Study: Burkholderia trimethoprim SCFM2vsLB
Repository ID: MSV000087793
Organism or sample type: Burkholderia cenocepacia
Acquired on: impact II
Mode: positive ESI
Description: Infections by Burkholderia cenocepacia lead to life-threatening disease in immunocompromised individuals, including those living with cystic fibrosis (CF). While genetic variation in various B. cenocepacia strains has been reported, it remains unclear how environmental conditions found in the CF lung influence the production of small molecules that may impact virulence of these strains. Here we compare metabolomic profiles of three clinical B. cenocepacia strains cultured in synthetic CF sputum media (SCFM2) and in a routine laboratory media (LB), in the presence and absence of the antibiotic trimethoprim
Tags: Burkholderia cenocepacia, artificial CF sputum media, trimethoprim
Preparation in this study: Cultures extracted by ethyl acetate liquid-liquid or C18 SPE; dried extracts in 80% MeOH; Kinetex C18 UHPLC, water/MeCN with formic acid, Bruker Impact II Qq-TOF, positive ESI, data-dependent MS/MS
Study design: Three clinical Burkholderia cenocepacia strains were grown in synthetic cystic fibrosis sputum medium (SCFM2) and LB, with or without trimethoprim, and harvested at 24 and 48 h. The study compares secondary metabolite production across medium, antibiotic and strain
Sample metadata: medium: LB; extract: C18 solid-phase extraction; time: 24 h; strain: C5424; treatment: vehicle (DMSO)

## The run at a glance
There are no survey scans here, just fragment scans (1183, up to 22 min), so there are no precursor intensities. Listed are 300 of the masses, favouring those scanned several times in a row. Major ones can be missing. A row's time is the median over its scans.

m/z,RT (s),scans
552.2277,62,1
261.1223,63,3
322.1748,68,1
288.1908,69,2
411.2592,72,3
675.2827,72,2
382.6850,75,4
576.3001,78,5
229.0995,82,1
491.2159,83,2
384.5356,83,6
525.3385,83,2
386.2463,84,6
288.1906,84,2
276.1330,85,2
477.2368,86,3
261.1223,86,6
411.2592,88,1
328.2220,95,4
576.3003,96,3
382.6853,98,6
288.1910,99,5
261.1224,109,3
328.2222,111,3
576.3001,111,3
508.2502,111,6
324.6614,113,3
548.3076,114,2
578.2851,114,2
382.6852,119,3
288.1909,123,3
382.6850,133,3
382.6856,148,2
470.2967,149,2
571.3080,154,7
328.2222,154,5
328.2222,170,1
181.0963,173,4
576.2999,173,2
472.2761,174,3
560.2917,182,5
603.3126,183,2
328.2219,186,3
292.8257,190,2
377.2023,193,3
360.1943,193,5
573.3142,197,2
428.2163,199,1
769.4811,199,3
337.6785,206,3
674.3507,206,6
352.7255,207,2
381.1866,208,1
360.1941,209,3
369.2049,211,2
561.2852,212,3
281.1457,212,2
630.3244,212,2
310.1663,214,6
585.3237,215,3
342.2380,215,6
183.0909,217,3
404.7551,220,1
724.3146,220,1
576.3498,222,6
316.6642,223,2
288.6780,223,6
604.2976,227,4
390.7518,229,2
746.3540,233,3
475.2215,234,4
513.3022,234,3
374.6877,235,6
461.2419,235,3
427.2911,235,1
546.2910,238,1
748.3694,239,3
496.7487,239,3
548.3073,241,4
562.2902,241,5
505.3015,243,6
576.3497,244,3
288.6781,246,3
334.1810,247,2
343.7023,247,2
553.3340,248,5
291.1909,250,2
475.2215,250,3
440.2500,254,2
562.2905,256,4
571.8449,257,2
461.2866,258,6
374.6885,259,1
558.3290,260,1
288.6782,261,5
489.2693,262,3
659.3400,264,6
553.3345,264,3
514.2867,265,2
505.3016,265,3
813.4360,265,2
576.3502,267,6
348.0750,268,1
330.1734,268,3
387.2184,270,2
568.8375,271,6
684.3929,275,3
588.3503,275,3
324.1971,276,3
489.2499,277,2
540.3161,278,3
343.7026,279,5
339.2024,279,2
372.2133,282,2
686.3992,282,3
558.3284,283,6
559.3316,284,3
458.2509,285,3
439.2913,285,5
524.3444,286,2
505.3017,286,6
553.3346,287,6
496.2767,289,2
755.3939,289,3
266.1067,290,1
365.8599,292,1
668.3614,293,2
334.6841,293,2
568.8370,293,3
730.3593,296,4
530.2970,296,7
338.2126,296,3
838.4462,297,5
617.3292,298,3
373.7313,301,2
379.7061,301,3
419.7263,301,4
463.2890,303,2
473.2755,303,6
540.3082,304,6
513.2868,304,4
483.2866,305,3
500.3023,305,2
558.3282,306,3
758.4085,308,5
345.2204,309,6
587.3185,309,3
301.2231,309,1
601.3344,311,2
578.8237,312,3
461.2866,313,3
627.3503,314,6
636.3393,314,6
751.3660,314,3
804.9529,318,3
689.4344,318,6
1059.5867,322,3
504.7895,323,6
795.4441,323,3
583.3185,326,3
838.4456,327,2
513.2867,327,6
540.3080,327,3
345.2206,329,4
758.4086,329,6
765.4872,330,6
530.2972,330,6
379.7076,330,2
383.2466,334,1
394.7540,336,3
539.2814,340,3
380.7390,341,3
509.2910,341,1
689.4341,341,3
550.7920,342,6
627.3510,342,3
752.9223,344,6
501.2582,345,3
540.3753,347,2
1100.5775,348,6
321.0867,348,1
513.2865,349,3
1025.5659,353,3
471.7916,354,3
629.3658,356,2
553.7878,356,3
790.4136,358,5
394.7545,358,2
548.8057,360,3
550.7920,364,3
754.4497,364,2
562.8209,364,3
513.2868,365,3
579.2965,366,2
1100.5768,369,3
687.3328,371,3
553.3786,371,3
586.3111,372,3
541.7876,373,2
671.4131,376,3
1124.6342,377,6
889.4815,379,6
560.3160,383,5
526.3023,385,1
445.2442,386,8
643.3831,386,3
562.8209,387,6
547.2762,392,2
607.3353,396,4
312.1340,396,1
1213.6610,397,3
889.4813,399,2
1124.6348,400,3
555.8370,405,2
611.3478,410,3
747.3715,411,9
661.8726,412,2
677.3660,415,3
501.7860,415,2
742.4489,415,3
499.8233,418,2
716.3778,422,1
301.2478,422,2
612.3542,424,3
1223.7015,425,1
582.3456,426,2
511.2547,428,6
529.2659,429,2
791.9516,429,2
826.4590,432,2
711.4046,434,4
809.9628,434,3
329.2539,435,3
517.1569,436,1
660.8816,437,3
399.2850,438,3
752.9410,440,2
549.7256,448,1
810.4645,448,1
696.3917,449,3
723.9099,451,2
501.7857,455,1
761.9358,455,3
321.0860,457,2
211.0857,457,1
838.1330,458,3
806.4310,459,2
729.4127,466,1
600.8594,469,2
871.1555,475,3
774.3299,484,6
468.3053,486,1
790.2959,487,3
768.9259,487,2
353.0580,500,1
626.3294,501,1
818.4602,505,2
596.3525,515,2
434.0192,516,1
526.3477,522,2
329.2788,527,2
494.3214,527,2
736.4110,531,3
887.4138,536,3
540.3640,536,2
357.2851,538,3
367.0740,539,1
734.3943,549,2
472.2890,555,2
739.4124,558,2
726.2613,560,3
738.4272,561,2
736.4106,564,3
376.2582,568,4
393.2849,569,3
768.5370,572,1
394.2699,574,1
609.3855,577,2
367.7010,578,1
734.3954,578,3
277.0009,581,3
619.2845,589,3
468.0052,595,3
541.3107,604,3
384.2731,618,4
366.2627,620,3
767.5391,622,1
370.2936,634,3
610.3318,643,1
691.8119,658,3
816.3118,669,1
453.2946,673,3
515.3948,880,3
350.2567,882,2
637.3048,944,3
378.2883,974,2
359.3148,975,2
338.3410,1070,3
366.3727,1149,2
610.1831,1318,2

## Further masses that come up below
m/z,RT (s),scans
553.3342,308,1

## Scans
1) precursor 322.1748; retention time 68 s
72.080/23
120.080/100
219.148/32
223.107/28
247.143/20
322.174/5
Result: Likely Val-Phe-Gly, CC(C)C(N)C(=O)NC(Cc1ccccc1)C(=O)NCC(=O)O or a close isomer (C16H23N3O4, [M+H]+). (p = 0.77). Likely class: Polypeptides.
Peak assignments:
  322.174 precursor
  247.143 C14H19N2O2+ (loss of C2H5NO2)
  223.107 C11H15N2O3+ (loss of C5H9NO)
  219.148 C13H19N2O+
  120.080 C8H10N+
  72.080 C4H10N+

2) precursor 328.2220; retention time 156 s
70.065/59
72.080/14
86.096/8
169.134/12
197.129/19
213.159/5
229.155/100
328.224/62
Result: [M+H]+ of C16H29N3O4; a weak lead is Diprotin B, CC(C)CC(NC(=O)C1CCCN1C(=O)C(N)C(C)C)C(=O)O or something close to it. (p = 0.52).
Peak assignments:
  328.224 precursor
  229.155 C11H21N2O3+ (loss of C5H9NO)
  213.159 C11H21N2O2+
  197.129 C10H17N2O2+
  169.134 C9H17N2O+
  86.096 C5H12N+
  72.080 C4H10N+
  70.065 C4H8N+
Structure candidates for C16H29N3O4 [M+H]+, most likely first:
  Diprotin B, CC(C)CC(NC(=O)C1CCCN1C(=O)C(N)C(C)C)C(=O)O 0.30
  CCC(C)C(NC(=O)C1CCCN1C(=O)C(N)C(C)C)C(=O)O 0.11
  none of these 0.59

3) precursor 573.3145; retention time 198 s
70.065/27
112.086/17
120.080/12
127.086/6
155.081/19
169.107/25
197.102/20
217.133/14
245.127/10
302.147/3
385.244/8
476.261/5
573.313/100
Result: [M+H]+ of C27H40N8O6; a weak lead is NC(N)=NCCCC(N)C(=O)NCC(=O)N1CCCC1C(=O)NC(Cc1ccccc1)C(=O)N1CCCC1C(=O)O or something close to it. (p = 0.51).
Peak assignments:
  573.313 precursor
  476.261 C22H34N7O5+ (loss of C5H7NO)
  302.147 C16H20N3O3+
  217.133 C13H17N2O+
  169.107 C7H13N4O+
  155.081 C7H11N2O2+
  127.086 C6H11N2O+
  120.080 C8H10N+
  112.086 C5H10N3+
  70.065 C4H8N+

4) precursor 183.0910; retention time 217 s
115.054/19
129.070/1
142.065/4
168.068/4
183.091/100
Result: Best structure, with high confidence: Harman, Cc1nccc2c1[nH]c1ccccc12 (C12H10N2, [M+H]+). (p = 0.93).
Peak assignments:
  183.091 precursor
  142.065 C10H8N+ (loss of C2H3N)
  129.070 C10H9+ (loss of C2H2N2)
  115.054 C9H7+ (loss of C3H4N2)
Structure candidates for C12H10N2 [M+H]+, most likely first:
  Harman, Cc1nccc2c1[nH]c1ccccc12 0.93
  none of these 0.07

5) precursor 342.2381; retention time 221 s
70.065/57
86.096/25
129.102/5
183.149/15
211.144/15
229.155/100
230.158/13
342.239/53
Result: [M+H]+ of diprotin A (C17H31N3O4); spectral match. CCC(C)C(N)C(=O)N1CCCC1C(=O)NC(C(=O)O)C(C)CC A positional isomer or stereoisomer could give the same spectrum.
Peak assignments:
  342.239 precursor
  211.144 C11H19N2O2+
  183.149 C10H19N2O+
  129.102 C6H13N2O+
  86.096 C5H12N+
  70.065 C4H8N+

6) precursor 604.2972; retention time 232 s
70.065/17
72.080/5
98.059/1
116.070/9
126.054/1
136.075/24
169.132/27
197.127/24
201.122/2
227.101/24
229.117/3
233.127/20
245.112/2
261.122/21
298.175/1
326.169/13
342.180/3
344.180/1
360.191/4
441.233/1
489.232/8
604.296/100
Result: Likely beta-casochemotide-1, CC(C)C(NC(=O)C1CCCN1C(=O)C(N)Cc1ccc(O)cc1)C(=O)NC(CCC(=O)O)C(=O)N1CCCC1C(=O)O or a close isomer (C29H41N5O9, [M+H]+). (p = 0.78).
Peak assignments:
  604.296 precursor
  489.232 C24H33N4O7+
  342.180 C19H24N3O3+
  261.122 C14H17N2O3+
  245.112 C10H17N2O5+
  233.127 C13H17N2O2+
  229.117 C10H17N2O4+
  227.101 C10H15N2O4+
  201.122 C9H17N2O3+
  197.127 C10H17N2O2+
  169.132 C9H17N2O+
  136.075 C8H10NO+
  126.054 C6H8NO2+
  116.070 C5H10NO2+
  98.059 C5H8NO+
  72.080 C4H10N+
  70.065 C4H8N+

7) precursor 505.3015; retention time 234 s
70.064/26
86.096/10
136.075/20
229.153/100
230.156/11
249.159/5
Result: [M+H]+ of C26H40N4O6; a weak lead is CCC(C)C(NC(=O)C1CCCN1C(=O)C(NC(=O)C(N)Cc1ccc(O)cc1)C(C)CC)C(=O)O or something close to it. (p = 0.53).
Peak assignments:
  229.153 C11H21N2O3+
  136.075 C8H10NO+
  86.096 C5H12N+
  70.064 C4H8N+

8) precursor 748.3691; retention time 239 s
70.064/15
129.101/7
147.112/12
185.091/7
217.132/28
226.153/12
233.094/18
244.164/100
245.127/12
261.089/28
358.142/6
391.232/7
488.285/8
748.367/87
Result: Likely CSCCC(NC(=O)C(N)CCC(=O)O)C(=O)N1CCCC1C(=O)NC(Cc1ccccc1)C(=O)N1CCCC1C(=O)NC(CCCCN)C(=O)O or a close isomer (C35H53N7O9S, [M+H]+). (p = 0.77). Likely class: Polypeptides.
Peak assignments:
  748.367 precursor
  244.164 C11H22N3O3+
  226.153 C11H20N3O2+
  217.132 C13H17N2O+
  185.091 C8H13N2O3+
  147.112 C6H15N2O2+
  129.101 C6H13N2O+
  70.064 C4H8N+

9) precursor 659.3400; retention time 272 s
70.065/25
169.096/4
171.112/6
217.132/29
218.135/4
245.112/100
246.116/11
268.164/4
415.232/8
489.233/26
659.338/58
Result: Likely CC(NC(=O)C(N)C(C)C)C(=O)N1CCCC1C(=O)NC(Cc1ccccc1)C(=O)N1CCCC1C(=O)NC(CCC(=O)O)C(=O)O or a close isomer (C32H46N6O9, [M+H]+). (p = 0.79).
Peak assignments:
  659.338 precursor
  268.164 C13H22N3O3+
  217.132 C13H17N2O+
  171.112 C8H15N2O2+
  169.096 C8H13N2O2+
  70.065 C4H8N+

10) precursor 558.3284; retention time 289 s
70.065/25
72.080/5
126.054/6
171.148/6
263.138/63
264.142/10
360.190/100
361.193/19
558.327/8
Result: Likely CC(C)C(N)C(=O)NC(C(=O)N1CCCC1C(=O)N1CCCC1C(=O)NC(Cc1ccccc1)C(=O)O)C(C)C or a close isomer (C29H43N5O6, [M+H]+). (p = 0.79). Likely class: Polypeptides.
Peak assignments:
  558.327 precursor
  360.190 C19H26N3O4+
  263.138 C14H19N2O3+
  171.148 C9H19N2O+
  126.054 C6H8NO2+
  72.080 C4H10N+
  70.065 C4H8N+

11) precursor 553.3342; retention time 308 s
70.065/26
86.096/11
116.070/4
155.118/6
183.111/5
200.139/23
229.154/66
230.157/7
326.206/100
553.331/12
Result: [M+H]+ of C26H44N6O7; a weak lead is CCC(C)C(NC(=O)C(N)CC(N)=O)C(=O)N1CCCC1C(=O)N1CCCC1C(=O)NC(CC(C)C)C(=O)O or something close to it. A better scan would help confirm this. (p = 0.51).
Peak assignments:
  553.331 precursor
  229.154 C11H21N2O3+
  200.139 C9H18N3O2+
  183.111 C9H15N2O2+
  155.118 C8H15N2O+
  116.070 C5H10NO2+
  86.096 C5H12N+
  70.065 C4H8N+
Structure candidates for C26H44N6O7 [M+H]+, most likely first:
  CCC(C)C(NC(=O)C(N)CC(N)=O)C(=O)N1CCCC1C(=O)N1CCCC1C(=O)NC(CC(C)C)C(=O)O 0.29
  CCC(C)C(NC(=O)C1CCCN1C(=O)C1CCCN1C(=O)C(NC(=O)C(N)CC(N)=O)C(C)CC)C(=O)O (in silico) 0.04
  none of these 0.67

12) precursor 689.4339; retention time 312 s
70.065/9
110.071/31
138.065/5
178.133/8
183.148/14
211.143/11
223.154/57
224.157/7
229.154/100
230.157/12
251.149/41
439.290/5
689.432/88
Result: [M+H]+ of C34H56N8O7; a weak lead is CC(C)CC(NC(=O)C1CCCN1C(=O)C(CC(C)C)NC(=O)C1CCCN1C(=O)C(CC(C)C)NC(=O)C(N)Cc1cnc[nH]1)C(=O)O or something close to it. (p = 0.51).
Peak assignments:
  689.432 precursor
  229.154 C11H21N2O3+
  211.143 C11H19N2O2+
  183.148 C10H19N2O+
  178.133 C10H16N3+
  138.065 C6H8N3O+
  110.071 C5H8N3+
  70.065 C4H8N+
Structure candidates for C34H56N8O7 [M+H]+, most likely first:
  CC(C)CC(NC(=O)C1CCCN1C(=O)C(CC(C)C)NC(=O)C1CCCN1C(=O)C(CC(C)C)NC(=O)C(N)Cc1cnc[nH]1)C(=O)O 0.31
  CC(C)CC(N)C(=O)NC(Cc1cnc[nH]1)C(=O)NC(CC(C)C)C(=O)N1CCCC1C(=O)NC(CC(C)C)C(=O)N1CCCC1C(=O)O 0.04
  none of these 0.65

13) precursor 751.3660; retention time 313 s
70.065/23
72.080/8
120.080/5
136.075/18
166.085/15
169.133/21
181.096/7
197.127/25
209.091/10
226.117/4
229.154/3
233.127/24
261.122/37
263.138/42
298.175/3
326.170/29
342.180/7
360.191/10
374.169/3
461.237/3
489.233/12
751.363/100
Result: Likely CC(C)C(NC(=O)C1CCCN1C(=O)C(N)Cc1ccc(O)cc1)C(=O)NC(CCC(=O)O)C(=O)N1CCCC1C(=O)NC(Cc1ccccc1)C(=O)O or a close isomer (C38H50N6O10, [M+H]+). (p = 0.71).
Peak assignments:
  751.363 precursor
  263.138 C14H19N2O3+
  261.122 C14H17N2O3+
  233.127 C13H17N2O2+
  229.154 C11H21N2O3+
  226.117 C10H16N3O3+
  209.091 C10H13N2O3+
  197.127 C10H17N2O2+
  181.096 C9H13N2O2+
  169.133 C9H17N2O+
  166.085 C9H12NO2+
  136.075 C8H10NO+
  120.080 C8H10N+
  72.080 C4H10N+
  70.065 C4H8N+

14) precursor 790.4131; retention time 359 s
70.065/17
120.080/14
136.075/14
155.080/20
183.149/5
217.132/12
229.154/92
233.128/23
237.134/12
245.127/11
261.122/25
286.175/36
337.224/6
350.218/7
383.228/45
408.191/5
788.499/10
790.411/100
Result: Likely CCC(C)C(NC(=O)C1CCCN1C(=O)CNC(=O)C1CCCN1C(=O)C(Cc1ccccc1)NC(=O)C1CCCN1C(=O)C(N)Cc1ccc(O)cc1)C(=O)O or a close isomer (C41H55N7O9, [M+H]+). (p = 0.71).
Peak assignments:
  790.411 precursor
  261.122 C14H17N2O3+
  245.127 C14H17N2O2+
  233.128 C13H17N2O2+
  229.154 C11H21N2O3+
  217.132 C13H17N2O+
  183.149 C10H19N2O+
  155.080 C7H11N2O2+
  136.075 C8H10NO+
  120.080 C8H10N+
  70.065 C4H8N+

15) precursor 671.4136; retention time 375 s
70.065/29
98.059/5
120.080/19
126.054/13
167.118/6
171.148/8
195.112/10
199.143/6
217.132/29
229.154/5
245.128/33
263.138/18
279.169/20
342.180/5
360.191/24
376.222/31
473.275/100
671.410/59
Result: [M+H]+ of C35H54N6O7; a weak lead is CC(C)CC(NC(=O)C(Cc1ccccc1)NC(=O)C1CCCN1C(=O)C1CCCN1C(=O)C(NC(=O)C(N)C(C)C)C(C)C)C(=O)O or something close to it. (p = 0.60).
Peak assignments:
  671.410 precursor
  473.275 C25H37N4O5+
  245.128 C14H17N2O2+
  229.154 C11H21N2O3+
  217.132 C13H17N2O+
  199.143 C10H19N2O2+
  195.112 C10H15N2O2+
  171.148 C9H19N2O+
  167.118 C9H15N2O+
  126.054 C6H8NO2+
  120.080 C8H10N+
  98.059 C5H8NO+
  70.065 C4H8N+

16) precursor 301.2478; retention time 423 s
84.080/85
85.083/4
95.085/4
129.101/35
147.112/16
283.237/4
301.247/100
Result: [M+H]+ of C16H32N2O3; best candidate, uncertain: Lys-C10:0, CCCCCCCCCC(=O)NC(CCCCN)C(=O)O. (p = 0.64).
Peak assignments:
  301.247 precursor
  283.237 C16H31N2O2+ (loss of H2O)
  147.112 C6H15N2O2+
  129.101 C6H13N2O+
  95.085 C7H11+
  84.080 C5H10N+
Structure candidates for C16H32N2O3 [M+H]+, most likely first:
  Lys-C10:0, CCCCCCCCCC(=O)NC(CCCCN)C(=O)O 0.64
  none of these 0.36

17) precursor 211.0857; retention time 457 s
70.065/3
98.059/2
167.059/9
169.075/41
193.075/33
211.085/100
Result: [M+H]+ of C13H10N2O, probably 1-acetyl beta carboline, CC(=O)c1nccc2c1[nH]c1ccccc12. (p = 0.74).
Peak assignments:
  211.085 precursor
  193.075 C13H9N2+ (loss of H2O)
  169.075 C11H9N2+ (loss of C2H2O)
  167.059 C11H7N2+ (loss of C2H4O)
Structure candidates for C13H10N2O [M+H]+, most likely first:
  1-acetyl beta carboline, CC(=O)c1nccc2c1[nH]c1ccccc12 0.74
  1-(3H-benzo[e]benzimidazol-2-yl)ethanone, CC(=O)c1nc2c(ccc3ccccc32)[nH]1 0.05
  none of these 0.21

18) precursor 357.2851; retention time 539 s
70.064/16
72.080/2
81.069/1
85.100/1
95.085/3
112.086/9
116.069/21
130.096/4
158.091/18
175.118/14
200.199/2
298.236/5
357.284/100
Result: Formula C18H36N4O3, ion [M+H]+. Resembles Arg-C12:0 (CCCCCCCCCCCC(=O)NC(CCCNC(=N)N)C(=O)O) but not peak for peak; possibly an isomer. Chain isomers are possible.
Peak assignments:
  357.284 precursor
  298.236 C17H32NO3+ (loss of CH5N3)
  200.199 C12H26NO+
  175.118 C6H15N4O2+
  158.091 C6H12N3O2+
  130.096 C5H12N3O+
  116.069 C5H10NO2+
  112.086 C5H10N3+
  95.085 C7H11+
  85.100 C6H13+
  81.069 C6H9+
  72.080 C4H10N+
  70.064 C4H8N+

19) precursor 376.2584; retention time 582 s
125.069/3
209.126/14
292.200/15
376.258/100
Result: [M+H]+ of C21H33N3O3, probably CC(C)(C)C(=O)Nc1cc(NC(=O)C(C)(C)C)cc(NC(=O)C(C)(C)C)c1. (p = 0.70). Likely class: Benzene and substituted derivatives.
Peak assignments:
  376.258 precursor
  292.200 C16H26N3O2+ (loss of C5H8O)
  209.126 C11H17N2O2+
  125.069 C6H9N2O+
Structure candidates for C21H33N3O3 [M+H]+, most likely first:
  CC(C)(C)C(=O)Nc1cc(NC(=O)C(C)(C)C)cc(NC(=O)C(C)(C)C)c1 0.70
  none of these 0.30

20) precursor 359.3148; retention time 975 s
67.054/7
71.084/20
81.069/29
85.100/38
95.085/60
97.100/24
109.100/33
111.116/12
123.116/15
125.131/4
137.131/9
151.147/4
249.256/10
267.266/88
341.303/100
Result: Level 3: C21H42O4 | [M+H]+ | MG 18:0 or isomer.
Peak assignments:
  341.303 C21H41O3+ (loss of H2O)
  267.266 C18H35O+ (loss of C3H8O3)
  249.256 C18H33+
  151.147 C11H19+
  137.131 C10H17+
  125.131 C9H17+
  123.116 C9H15+
  111.116 C8H15+
  109.100 C8H13+
  97.100 C7H13+
  95.085 C7H11+
  85.100 C6H13+
  81.069 C6H9+
  71.084 C5H11+
  67.054 C5H7+

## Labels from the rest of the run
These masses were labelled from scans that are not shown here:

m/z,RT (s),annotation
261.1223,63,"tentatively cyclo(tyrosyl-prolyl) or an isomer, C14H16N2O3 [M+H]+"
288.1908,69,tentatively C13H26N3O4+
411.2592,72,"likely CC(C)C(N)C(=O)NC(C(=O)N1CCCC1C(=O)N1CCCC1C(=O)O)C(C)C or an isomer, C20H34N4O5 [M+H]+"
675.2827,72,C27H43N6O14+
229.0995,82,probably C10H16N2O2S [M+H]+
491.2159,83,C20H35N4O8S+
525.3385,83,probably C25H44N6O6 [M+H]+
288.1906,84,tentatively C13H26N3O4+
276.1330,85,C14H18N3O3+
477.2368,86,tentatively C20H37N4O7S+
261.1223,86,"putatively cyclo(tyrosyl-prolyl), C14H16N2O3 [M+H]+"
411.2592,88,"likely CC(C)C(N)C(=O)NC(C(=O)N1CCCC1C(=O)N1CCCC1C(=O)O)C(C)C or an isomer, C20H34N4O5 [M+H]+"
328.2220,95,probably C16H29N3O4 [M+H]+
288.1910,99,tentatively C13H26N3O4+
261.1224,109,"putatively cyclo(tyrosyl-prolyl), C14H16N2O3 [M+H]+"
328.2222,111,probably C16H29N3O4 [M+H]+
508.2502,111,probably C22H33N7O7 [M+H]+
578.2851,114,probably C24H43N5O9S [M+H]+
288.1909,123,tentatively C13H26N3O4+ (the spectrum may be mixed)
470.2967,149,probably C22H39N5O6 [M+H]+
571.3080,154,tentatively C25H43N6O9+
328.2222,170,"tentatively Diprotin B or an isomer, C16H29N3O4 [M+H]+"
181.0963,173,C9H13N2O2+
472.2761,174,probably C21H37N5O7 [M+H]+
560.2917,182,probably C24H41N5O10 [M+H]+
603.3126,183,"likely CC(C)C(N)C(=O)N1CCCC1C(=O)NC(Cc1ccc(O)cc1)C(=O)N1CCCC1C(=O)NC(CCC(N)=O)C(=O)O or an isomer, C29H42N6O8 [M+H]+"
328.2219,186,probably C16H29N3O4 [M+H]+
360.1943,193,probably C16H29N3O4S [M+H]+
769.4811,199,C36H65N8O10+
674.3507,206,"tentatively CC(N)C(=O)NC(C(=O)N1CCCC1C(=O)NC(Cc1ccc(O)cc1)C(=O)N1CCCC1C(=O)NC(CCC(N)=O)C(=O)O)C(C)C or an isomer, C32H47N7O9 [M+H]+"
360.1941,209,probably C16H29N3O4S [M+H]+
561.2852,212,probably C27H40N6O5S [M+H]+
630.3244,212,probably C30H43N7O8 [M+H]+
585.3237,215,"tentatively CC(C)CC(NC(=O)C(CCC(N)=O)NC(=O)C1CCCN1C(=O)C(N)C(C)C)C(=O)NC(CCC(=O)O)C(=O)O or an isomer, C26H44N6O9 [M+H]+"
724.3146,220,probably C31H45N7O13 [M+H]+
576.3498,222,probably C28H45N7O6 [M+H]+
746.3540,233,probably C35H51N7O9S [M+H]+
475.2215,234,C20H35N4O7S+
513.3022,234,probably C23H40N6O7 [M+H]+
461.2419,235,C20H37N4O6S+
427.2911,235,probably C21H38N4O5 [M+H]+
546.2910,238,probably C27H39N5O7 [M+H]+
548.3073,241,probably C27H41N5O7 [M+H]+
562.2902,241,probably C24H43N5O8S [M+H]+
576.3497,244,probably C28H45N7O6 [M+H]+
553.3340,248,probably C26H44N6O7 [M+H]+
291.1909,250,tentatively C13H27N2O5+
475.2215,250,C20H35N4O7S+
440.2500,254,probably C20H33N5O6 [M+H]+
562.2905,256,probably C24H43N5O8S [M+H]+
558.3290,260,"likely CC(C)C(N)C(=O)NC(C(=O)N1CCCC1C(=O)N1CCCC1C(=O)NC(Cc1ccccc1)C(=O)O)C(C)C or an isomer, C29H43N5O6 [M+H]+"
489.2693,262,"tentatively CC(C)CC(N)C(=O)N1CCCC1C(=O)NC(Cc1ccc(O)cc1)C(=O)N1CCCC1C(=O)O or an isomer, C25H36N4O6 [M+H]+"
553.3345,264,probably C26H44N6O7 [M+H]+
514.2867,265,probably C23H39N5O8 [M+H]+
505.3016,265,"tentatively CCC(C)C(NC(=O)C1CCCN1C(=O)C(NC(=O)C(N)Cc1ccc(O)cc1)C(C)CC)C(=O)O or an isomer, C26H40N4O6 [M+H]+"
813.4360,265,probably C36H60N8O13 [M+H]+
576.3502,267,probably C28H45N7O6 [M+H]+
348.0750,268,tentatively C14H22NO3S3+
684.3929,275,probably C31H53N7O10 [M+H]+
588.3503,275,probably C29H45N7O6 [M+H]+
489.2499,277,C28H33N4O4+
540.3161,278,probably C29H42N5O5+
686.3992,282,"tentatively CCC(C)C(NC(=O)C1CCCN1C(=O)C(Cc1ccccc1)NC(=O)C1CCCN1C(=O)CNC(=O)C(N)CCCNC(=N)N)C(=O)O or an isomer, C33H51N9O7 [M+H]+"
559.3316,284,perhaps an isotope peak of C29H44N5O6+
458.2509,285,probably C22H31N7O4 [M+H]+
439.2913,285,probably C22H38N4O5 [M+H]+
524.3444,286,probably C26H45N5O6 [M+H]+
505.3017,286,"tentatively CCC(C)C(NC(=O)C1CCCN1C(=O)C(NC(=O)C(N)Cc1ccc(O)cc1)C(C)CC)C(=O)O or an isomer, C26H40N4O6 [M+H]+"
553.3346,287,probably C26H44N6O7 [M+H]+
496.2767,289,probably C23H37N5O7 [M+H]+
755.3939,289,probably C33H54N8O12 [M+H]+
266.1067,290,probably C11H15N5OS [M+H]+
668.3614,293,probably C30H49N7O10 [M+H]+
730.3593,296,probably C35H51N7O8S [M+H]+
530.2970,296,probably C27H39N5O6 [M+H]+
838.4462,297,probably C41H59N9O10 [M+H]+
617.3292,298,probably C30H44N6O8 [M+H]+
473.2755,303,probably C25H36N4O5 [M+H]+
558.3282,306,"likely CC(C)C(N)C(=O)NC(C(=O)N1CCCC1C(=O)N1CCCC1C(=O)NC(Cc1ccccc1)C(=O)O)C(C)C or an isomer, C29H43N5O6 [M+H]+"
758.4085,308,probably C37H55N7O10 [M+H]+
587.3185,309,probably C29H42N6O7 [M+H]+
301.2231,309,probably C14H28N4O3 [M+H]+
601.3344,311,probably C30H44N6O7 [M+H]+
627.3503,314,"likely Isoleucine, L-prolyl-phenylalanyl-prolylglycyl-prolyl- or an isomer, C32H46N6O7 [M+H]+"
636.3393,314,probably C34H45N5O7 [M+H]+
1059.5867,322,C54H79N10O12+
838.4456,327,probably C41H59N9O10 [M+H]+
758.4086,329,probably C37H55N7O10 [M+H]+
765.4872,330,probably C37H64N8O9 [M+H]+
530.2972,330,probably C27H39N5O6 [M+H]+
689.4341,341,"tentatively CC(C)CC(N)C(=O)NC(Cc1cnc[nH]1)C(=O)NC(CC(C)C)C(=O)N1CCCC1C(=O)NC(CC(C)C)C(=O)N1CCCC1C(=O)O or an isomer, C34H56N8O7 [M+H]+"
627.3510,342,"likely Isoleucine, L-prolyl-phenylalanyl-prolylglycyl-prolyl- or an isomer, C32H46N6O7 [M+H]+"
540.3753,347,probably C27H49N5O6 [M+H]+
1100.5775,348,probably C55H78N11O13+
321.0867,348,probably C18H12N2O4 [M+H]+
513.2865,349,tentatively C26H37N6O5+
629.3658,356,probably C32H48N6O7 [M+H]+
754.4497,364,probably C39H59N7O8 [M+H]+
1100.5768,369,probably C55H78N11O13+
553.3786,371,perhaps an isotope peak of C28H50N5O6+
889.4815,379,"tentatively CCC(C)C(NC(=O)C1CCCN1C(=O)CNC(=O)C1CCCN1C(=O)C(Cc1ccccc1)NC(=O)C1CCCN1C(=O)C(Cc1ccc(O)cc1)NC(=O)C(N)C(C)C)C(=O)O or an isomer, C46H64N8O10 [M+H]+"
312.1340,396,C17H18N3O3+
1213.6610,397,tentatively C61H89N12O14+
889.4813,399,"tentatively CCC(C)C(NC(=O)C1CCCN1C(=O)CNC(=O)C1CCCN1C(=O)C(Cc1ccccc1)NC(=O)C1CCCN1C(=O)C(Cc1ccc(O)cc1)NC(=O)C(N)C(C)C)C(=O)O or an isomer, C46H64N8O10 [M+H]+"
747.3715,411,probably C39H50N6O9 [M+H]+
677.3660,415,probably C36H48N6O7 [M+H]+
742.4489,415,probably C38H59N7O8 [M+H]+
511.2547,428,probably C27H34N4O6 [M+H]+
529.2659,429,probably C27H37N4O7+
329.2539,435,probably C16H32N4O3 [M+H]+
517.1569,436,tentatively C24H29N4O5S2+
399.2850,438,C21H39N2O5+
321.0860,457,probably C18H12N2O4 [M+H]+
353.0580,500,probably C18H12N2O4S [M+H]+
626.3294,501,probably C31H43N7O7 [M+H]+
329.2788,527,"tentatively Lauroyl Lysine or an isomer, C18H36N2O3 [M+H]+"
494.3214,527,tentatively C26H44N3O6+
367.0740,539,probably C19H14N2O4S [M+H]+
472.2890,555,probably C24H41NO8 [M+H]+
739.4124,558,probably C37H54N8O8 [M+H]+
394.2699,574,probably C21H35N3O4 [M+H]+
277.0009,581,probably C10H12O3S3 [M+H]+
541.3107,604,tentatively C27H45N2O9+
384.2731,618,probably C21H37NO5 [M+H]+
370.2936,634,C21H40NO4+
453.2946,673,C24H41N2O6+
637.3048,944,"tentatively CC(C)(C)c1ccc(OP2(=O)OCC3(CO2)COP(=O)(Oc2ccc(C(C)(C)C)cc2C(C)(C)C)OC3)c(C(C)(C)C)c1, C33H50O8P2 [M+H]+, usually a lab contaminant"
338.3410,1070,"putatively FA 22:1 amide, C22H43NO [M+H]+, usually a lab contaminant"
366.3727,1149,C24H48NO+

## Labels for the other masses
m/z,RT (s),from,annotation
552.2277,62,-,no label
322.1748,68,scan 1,"likely Val-Phe-Gly or an isomer, C16H23N3O4 [M+H]+"
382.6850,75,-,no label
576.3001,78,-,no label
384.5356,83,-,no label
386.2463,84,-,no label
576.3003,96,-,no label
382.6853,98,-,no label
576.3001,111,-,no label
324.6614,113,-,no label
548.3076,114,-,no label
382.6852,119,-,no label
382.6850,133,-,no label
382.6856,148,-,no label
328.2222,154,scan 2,"tentatively Diprotin B or an isomer, C16H29N3O4 [M+H]+"
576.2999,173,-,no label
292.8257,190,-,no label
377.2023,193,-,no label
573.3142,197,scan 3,"tentatively NC(N)=NCCCC(N)C(=O)NCC(=O)N1CCCC1C(=O)NC(Cc1ccccc1)C(=O)N1CCCC1C(=O)O or an isomer, C27H40N8O6 [M+H]+"
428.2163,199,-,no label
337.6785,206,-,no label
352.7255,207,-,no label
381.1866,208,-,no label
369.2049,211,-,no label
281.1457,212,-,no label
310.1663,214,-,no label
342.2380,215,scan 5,"putatively diprotin A or an isomer, C17H31N3O4 [M+H]+"
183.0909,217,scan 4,"Harman, C12H10N2 [M+H]+"
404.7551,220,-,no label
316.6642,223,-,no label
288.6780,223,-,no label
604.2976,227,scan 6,"likely beta-casochemotide-1 or an isomer, C29H41N5O9 [M+H]+"
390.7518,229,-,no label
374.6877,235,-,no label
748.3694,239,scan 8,"likely CSCCC(NC(=O)C(N)CCC(=O)O)C(=O)N1CCCC1C(=O)NC(Cc1ccccc1)C(=O)N1CCCC1C(=O)NC(CCCCN)C(=O)O or an isomer, C35H53N7O9S [M+H]+"
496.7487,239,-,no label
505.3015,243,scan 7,"tentatively CCC(C)C(NC(=O)C1CCCN1C(=O)C(NC(=O)C(N)Cc1ccc(O)cc1)C(C)CC)C(=O)O or an isomer, C26H40N4O6 [M+H]+"
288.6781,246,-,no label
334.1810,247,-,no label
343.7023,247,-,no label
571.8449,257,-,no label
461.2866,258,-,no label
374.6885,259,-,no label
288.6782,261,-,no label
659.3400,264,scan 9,"likely CC(NC(=O)C(N)C(C)C)C(=O)N1CCCC1C(=O)NC(Cc1ccccc1)C(=O)N1CCCC1C(=O)NC(CCC(=O)O)C(=O)O or an isomer, C32H46N6O9 [M+H]+"
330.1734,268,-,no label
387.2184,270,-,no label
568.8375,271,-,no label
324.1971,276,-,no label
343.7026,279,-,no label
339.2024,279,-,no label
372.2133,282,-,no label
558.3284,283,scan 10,"likely CC(C)C(N)C(=O)NC(C(=O)N1CCCC1C(=O)N1CCCC1C(=O)NC(Cc1ccccc1)C(=O)O)C(C)C or an isomer, C29H43N5O6 [M+H]+"
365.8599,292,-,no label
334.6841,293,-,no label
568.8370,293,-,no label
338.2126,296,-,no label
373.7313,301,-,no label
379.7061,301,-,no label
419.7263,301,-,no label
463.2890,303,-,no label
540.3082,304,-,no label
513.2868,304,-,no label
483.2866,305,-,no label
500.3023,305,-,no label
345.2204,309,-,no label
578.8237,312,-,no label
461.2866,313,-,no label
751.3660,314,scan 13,"likely CC(C)C(NC(=O)C1CCCN1C(=O)C(N)Cc1ccc(O)cc1)C(=O)NC(CCC(=O)O)C(=O)N1CCCC1C(=O)NC(Cc1ccccc1)C(=O)O or an isomer, C38H50N6O10 [M+H]+"
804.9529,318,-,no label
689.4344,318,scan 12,"tentatively CC(C)CC(NC(=O)C1CCCN1C(=O)C(CC(C)C)NC(=O)C1CCCN1C(=O)C(CC(C)C)NC(=O)C(N)Cc1cnc[nH]1)C(=O)O or an isomer, C34H56N8O7 [M+H]+"
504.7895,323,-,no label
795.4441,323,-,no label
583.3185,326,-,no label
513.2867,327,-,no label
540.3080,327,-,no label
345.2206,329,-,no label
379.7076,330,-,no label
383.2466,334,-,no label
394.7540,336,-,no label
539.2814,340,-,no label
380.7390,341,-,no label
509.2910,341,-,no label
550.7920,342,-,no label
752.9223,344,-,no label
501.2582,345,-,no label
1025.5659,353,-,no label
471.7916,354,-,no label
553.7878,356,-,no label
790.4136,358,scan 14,"likely CCC(C)C(NC(=O)C1CCCN1C(=O)CNC(=O)C1CCCN1C(=O)C(Cc1ccccc1)NC(=O)C1CCCN1C(=O)C(N)Cc1ccc(O)cc1)C(=O)O or an isomer, C41H55N7O9 [M+H]+"
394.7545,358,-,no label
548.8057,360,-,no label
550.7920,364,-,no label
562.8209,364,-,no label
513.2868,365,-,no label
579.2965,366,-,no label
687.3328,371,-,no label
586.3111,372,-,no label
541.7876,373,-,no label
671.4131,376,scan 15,"tentatively CC(C)CC(NC(=O)C(Cc1ccccc1)NC(=O)C1CCCN1C(=O)C1CCCN1C(=O)C(NC(=O)C(N)C(C)C)C(C)C)C(=O)O or an isomer, C35H54N6O7 [M+H]+"
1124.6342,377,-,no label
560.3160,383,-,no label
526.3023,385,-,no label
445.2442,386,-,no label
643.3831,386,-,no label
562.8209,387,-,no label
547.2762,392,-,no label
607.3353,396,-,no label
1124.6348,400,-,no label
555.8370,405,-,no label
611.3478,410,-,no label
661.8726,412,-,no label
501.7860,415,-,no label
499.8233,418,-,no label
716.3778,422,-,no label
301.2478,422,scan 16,"tentatively Lys-C10:0, C16H32N2O3 [M+H]+"
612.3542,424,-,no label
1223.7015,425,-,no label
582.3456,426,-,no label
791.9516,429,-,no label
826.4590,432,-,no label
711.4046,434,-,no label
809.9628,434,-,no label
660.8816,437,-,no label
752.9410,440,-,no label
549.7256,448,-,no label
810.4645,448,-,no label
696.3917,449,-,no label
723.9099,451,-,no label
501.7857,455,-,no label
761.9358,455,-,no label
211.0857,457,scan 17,"likely 1-acetyl beta carboline, C13H10N2O [M+H]+"
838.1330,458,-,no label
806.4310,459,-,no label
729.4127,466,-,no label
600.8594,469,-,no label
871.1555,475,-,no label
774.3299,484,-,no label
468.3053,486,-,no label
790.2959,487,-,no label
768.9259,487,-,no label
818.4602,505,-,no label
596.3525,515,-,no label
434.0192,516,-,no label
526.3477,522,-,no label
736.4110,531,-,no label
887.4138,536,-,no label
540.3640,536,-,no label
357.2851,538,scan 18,"tentatively Arg-C12:0 or an isomer, C18H36N4O3 [M+H]+"
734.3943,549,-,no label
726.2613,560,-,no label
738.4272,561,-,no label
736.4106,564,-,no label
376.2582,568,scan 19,"likely CC(C)(C)C(=O)Nc1cc(NC(=O)C(C)(C)C)cc(NC(=O)C(C)(C)C)c1, C21H33N3O3 [M+H]+, usually a lab contaminant"
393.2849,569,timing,"probably [M+NH4]+ of the molecule that gives 376.2582 (C21H33N3O3), usually a lab contaminant"
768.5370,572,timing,"probably [2M+NH4]+ of the molecule that gives 376.2582 (C21H33N3O3), usually a lab contaminant"
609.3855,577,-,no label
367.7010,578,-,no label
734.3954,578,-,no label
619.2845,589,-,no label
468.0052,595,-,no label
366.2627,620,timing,probably [M+H-H2O]+ of the molecule that gives 384.2731 (C21H37NO5)
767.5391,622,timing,probably [2M+H]+ of the molecule that gives 384.2731 (C21H37NO5)
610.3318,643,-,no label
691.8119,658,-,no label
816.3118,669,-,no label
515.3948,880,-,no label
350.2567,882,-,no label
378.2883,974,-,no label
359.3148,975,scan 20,"tentatively MG 18:0 or an isomer, C21H42O4 [M+H]+"
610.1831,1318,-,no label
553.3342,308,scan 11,"tentatively CCC(C)C(NC(=O)C(N)CC(N)=O)C(=O)N1CCCC1C(=O)N1CCCC1C(=O)NC(CC(C)C)C(=O)O or an isomer, C26H44N6O7 [M+H]+"

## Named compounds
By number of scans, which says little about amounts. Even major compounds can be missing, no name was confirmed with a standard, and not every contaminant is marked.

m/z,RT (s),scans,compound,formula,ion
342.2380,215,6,putatively diprotin A or an isomer,C17H31N3O4,[M+H]+
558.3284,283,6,likely CC(C)C(N)C(=O)NC(C(=O)N1CCCC1C(=O)N1CCCC1C(=O)NC(Cc1ccccc1)C(=O)O)C(C)C or an isomer,C29H43N5O6,[M+H]+
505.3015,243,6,tentatively CCC(C)C(NC(=O)C1CCCN1C(=O)C(NC(=O)C(N)Cc1ccc(O)cc1)C(C)CC)C(=O)O or an isomer,C26H40N4O6,[M+H]+
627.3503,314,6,"likely Isoleucine, L-prolyl-phenylalanyl-prolylglycyl-prolyl- or an isomer",C32H46N6O7,[M+H]+
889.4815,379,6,tentatively CCC(C)C(NC(=O)C1CCCN1C(=O)CNC(=O)C1CCCN1C(=O)C(Cc1ccccc1)NC(=O)C1CCCN1C(=O)C(Cc1ccc(O)cc1)NC(=O)C(N)C(C)C)C(=O)O or an isomer,C46H64N8O10,[M+H]+
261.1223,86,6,putatively cyclo(tyrosyl-prolyl),C14H16N2O3,[M+H]+
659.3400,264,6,likely CC(NC(=O)C(N)C(C)C)C(=O)N1CCCC1C(=O)NC(Cc1ccccc1)C(=O)N1CCCC1C(=O)NC(CCC(=O)O)C(=O)O or an isomer,C32H46N6O9,[M+H]+
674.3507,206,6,tentatively CC(N)C(=O)NC(C(=O)N1CCCC1C(=O)NC(Cc1ccc(O)cc1)C(=O)N1CCCC1C(=O)NC(CCC(N)=O)C(=O)O)C(C)C or an isomer,C32H47N7O9,[M+H]+
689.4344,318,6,tentatively CC(C)CC(NC(=O)C1CCCN1C(=O)C(CC(C)C)NC(=O)C1CCCN1C(=O)C(CC(C)C)NC(=O)C(N)Cc1cnc[nH]1)C(=O)O or an isomer,C34H56N8O7,[M+H]+
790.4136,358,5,likely CCC(C)C(NC(=O)C1CCCN1C(=O)CNC(=O)C1CCCN1C(=O)C(Cc1ccccc1)NC(=O)C1CCCN1C(=O)C(N)Cc1ccc(O)cc1)C(=O)O or an isomer,C41H55N7O9,[M+H]+
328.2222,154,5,tentatively Diprotin B or an isomer,C16H29N3O4,[M+H]+
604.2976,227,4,likely beta-casochemotide-1 or an isomer,C29H41N5O9,[M+H]+
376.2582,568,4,"likely CC(C)(C)C(=O)Nc1cc(NC(=O)C(C)(C)C)cc(NC(=O)C(C)(C)C)c1, usually a lab contaminant",C21H33N3O3,[M+H]+
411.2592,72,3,likely CC(C)C(N)C(=O)NC(C(=O)N1CCCC1C(=O)N1CCCC1C(=O)O)C(C)C or an isomer,C20H34N4O5,[M+H]+
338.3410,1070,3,"putatively FA 22:1 amide, usually a lab contaminant",C22H43NO,[M+H]+
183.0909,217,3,Harman,C12H10N2,[M+H]+
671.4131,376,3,tentatively CC(C)CC(NC(=O)C(Cc1ccccc1)NC(=O)C1CCCN1C(=O)C1CCCN1C(=O)C(NC(=O)C(N)C(C)C)C(C)C)C(=O)O or an isomer,C35H54N6O7,[M+H]+
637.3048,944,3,"tentatively CC(C)(C)c1ccc(OP2(=O)OCC3(CO2)COP(=O)(Oc2ccc(C(C)(C)C)cc2C(C)(C)C)OC3)c(C(C)(C)C)c1, usually a lab contaminant",C33H50O8P2,[M+H]+
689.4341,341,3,tentatively CC(C)CC(N)C(=O)NC(Cc1cnc[nH]1)C(=O)NC(CC(C)C)C(=O)N1CCCC1C(=O)NC(CC(C)C)C(=O)N1CCCC1C(=O)O or an isomer,C34H56N8O7,[M+H]+
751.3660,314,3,likely CC(C)C(NC(=O)C1CCCN1C(=O)C(N)Cc1ccc(O)cc1)C(=O)NC(CCC(=O)O)C(=O)N1CCCC1C(=O)NC(Cc1ccccc1)C(=O)O or an isomer,C38H50N6O10,[M+H]+
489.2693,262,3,tentatively CC(C)CC(N)C(=O)N1CCCC1C(=O)NC(Cc1ccc(O)cc1)C(=O)N1CCCC1C(=O)O or an isomer,C25H36N4O6,[M+H]+
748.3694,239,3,likely CSCCC(NC(=O)C(N)CCC(=O)O)C(=O)N1CCCC1C(=O)NC(Cc1ccccc1)C(=O)N1CCCC1C(=O)NC(CCCCN)C(=O)O or an isomer,C35H53N7O9S,[M+H]+
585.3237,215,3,tentatively CC(C)CC(NC(=O)C(CCC(N)=O)NC(=O)C1CCCN1C(=O)C(N)C(C)C)C(=O)NC(CCC(=O)O)C(=O)O or an isomer,C26H44N6O9,[M+H]+
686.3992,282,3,tentatively CCC(C)C(NC(=O)C1CCCN1C(=O)C(Cc1ccccc1)NC(=O)C1CCCN1C(=O)CNC(=O)C(N)CCCNC(=N)N)C(=O)O or an isomer,C33H51N9O7,[M+H]+
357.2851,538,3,tentatively Arg-C12:0 or an isomer,C18H36N4O3,[M+H]+
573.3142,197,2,tentatively NC(N)=NCCCC(N)C(=O)NCC(=O)N1CCCC1C(=O)NC(Cc1ccccc1)C(=O)N1CCCC1C(=O)O or an isomer,C27H40N8O6,[M+H]+
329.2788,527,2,tentatively Lauroyl Lysine or an isomer,C18H36N2O3,[M+H]+
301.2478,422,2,tentatively Lys-C10:0,C16H32N2O3,[M+H]+
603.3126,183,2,likely CC(C)C(N)C(=O)N1CCCC1C(=O)NC(Cc1ccc(O)cc1)C(=O)N1CCCC1C(=O)NC(CCC(N)=O)C(=O)O or an isomer,C29H42N6O8,[M+H]+
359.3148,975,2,tentatively MG 18:0 or an isomer,C21H42O4,[M+H]+
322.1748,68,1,likely Val-Phe-Gly or an isomer,C16H23N3O4,[M+H]+
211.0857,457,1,likely 1-acetyl beta carboline,C13H10N2O,[M+H]+
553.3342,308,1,tentatively CCC(C)C(NC(=O)C(N)CC(N)=O)C(=O)N1CCCC1C(=O)N1CCCC1C(=O)NC(CC(C)C)C(=O)O or an isomer,C26H44N6O7,[M+H]+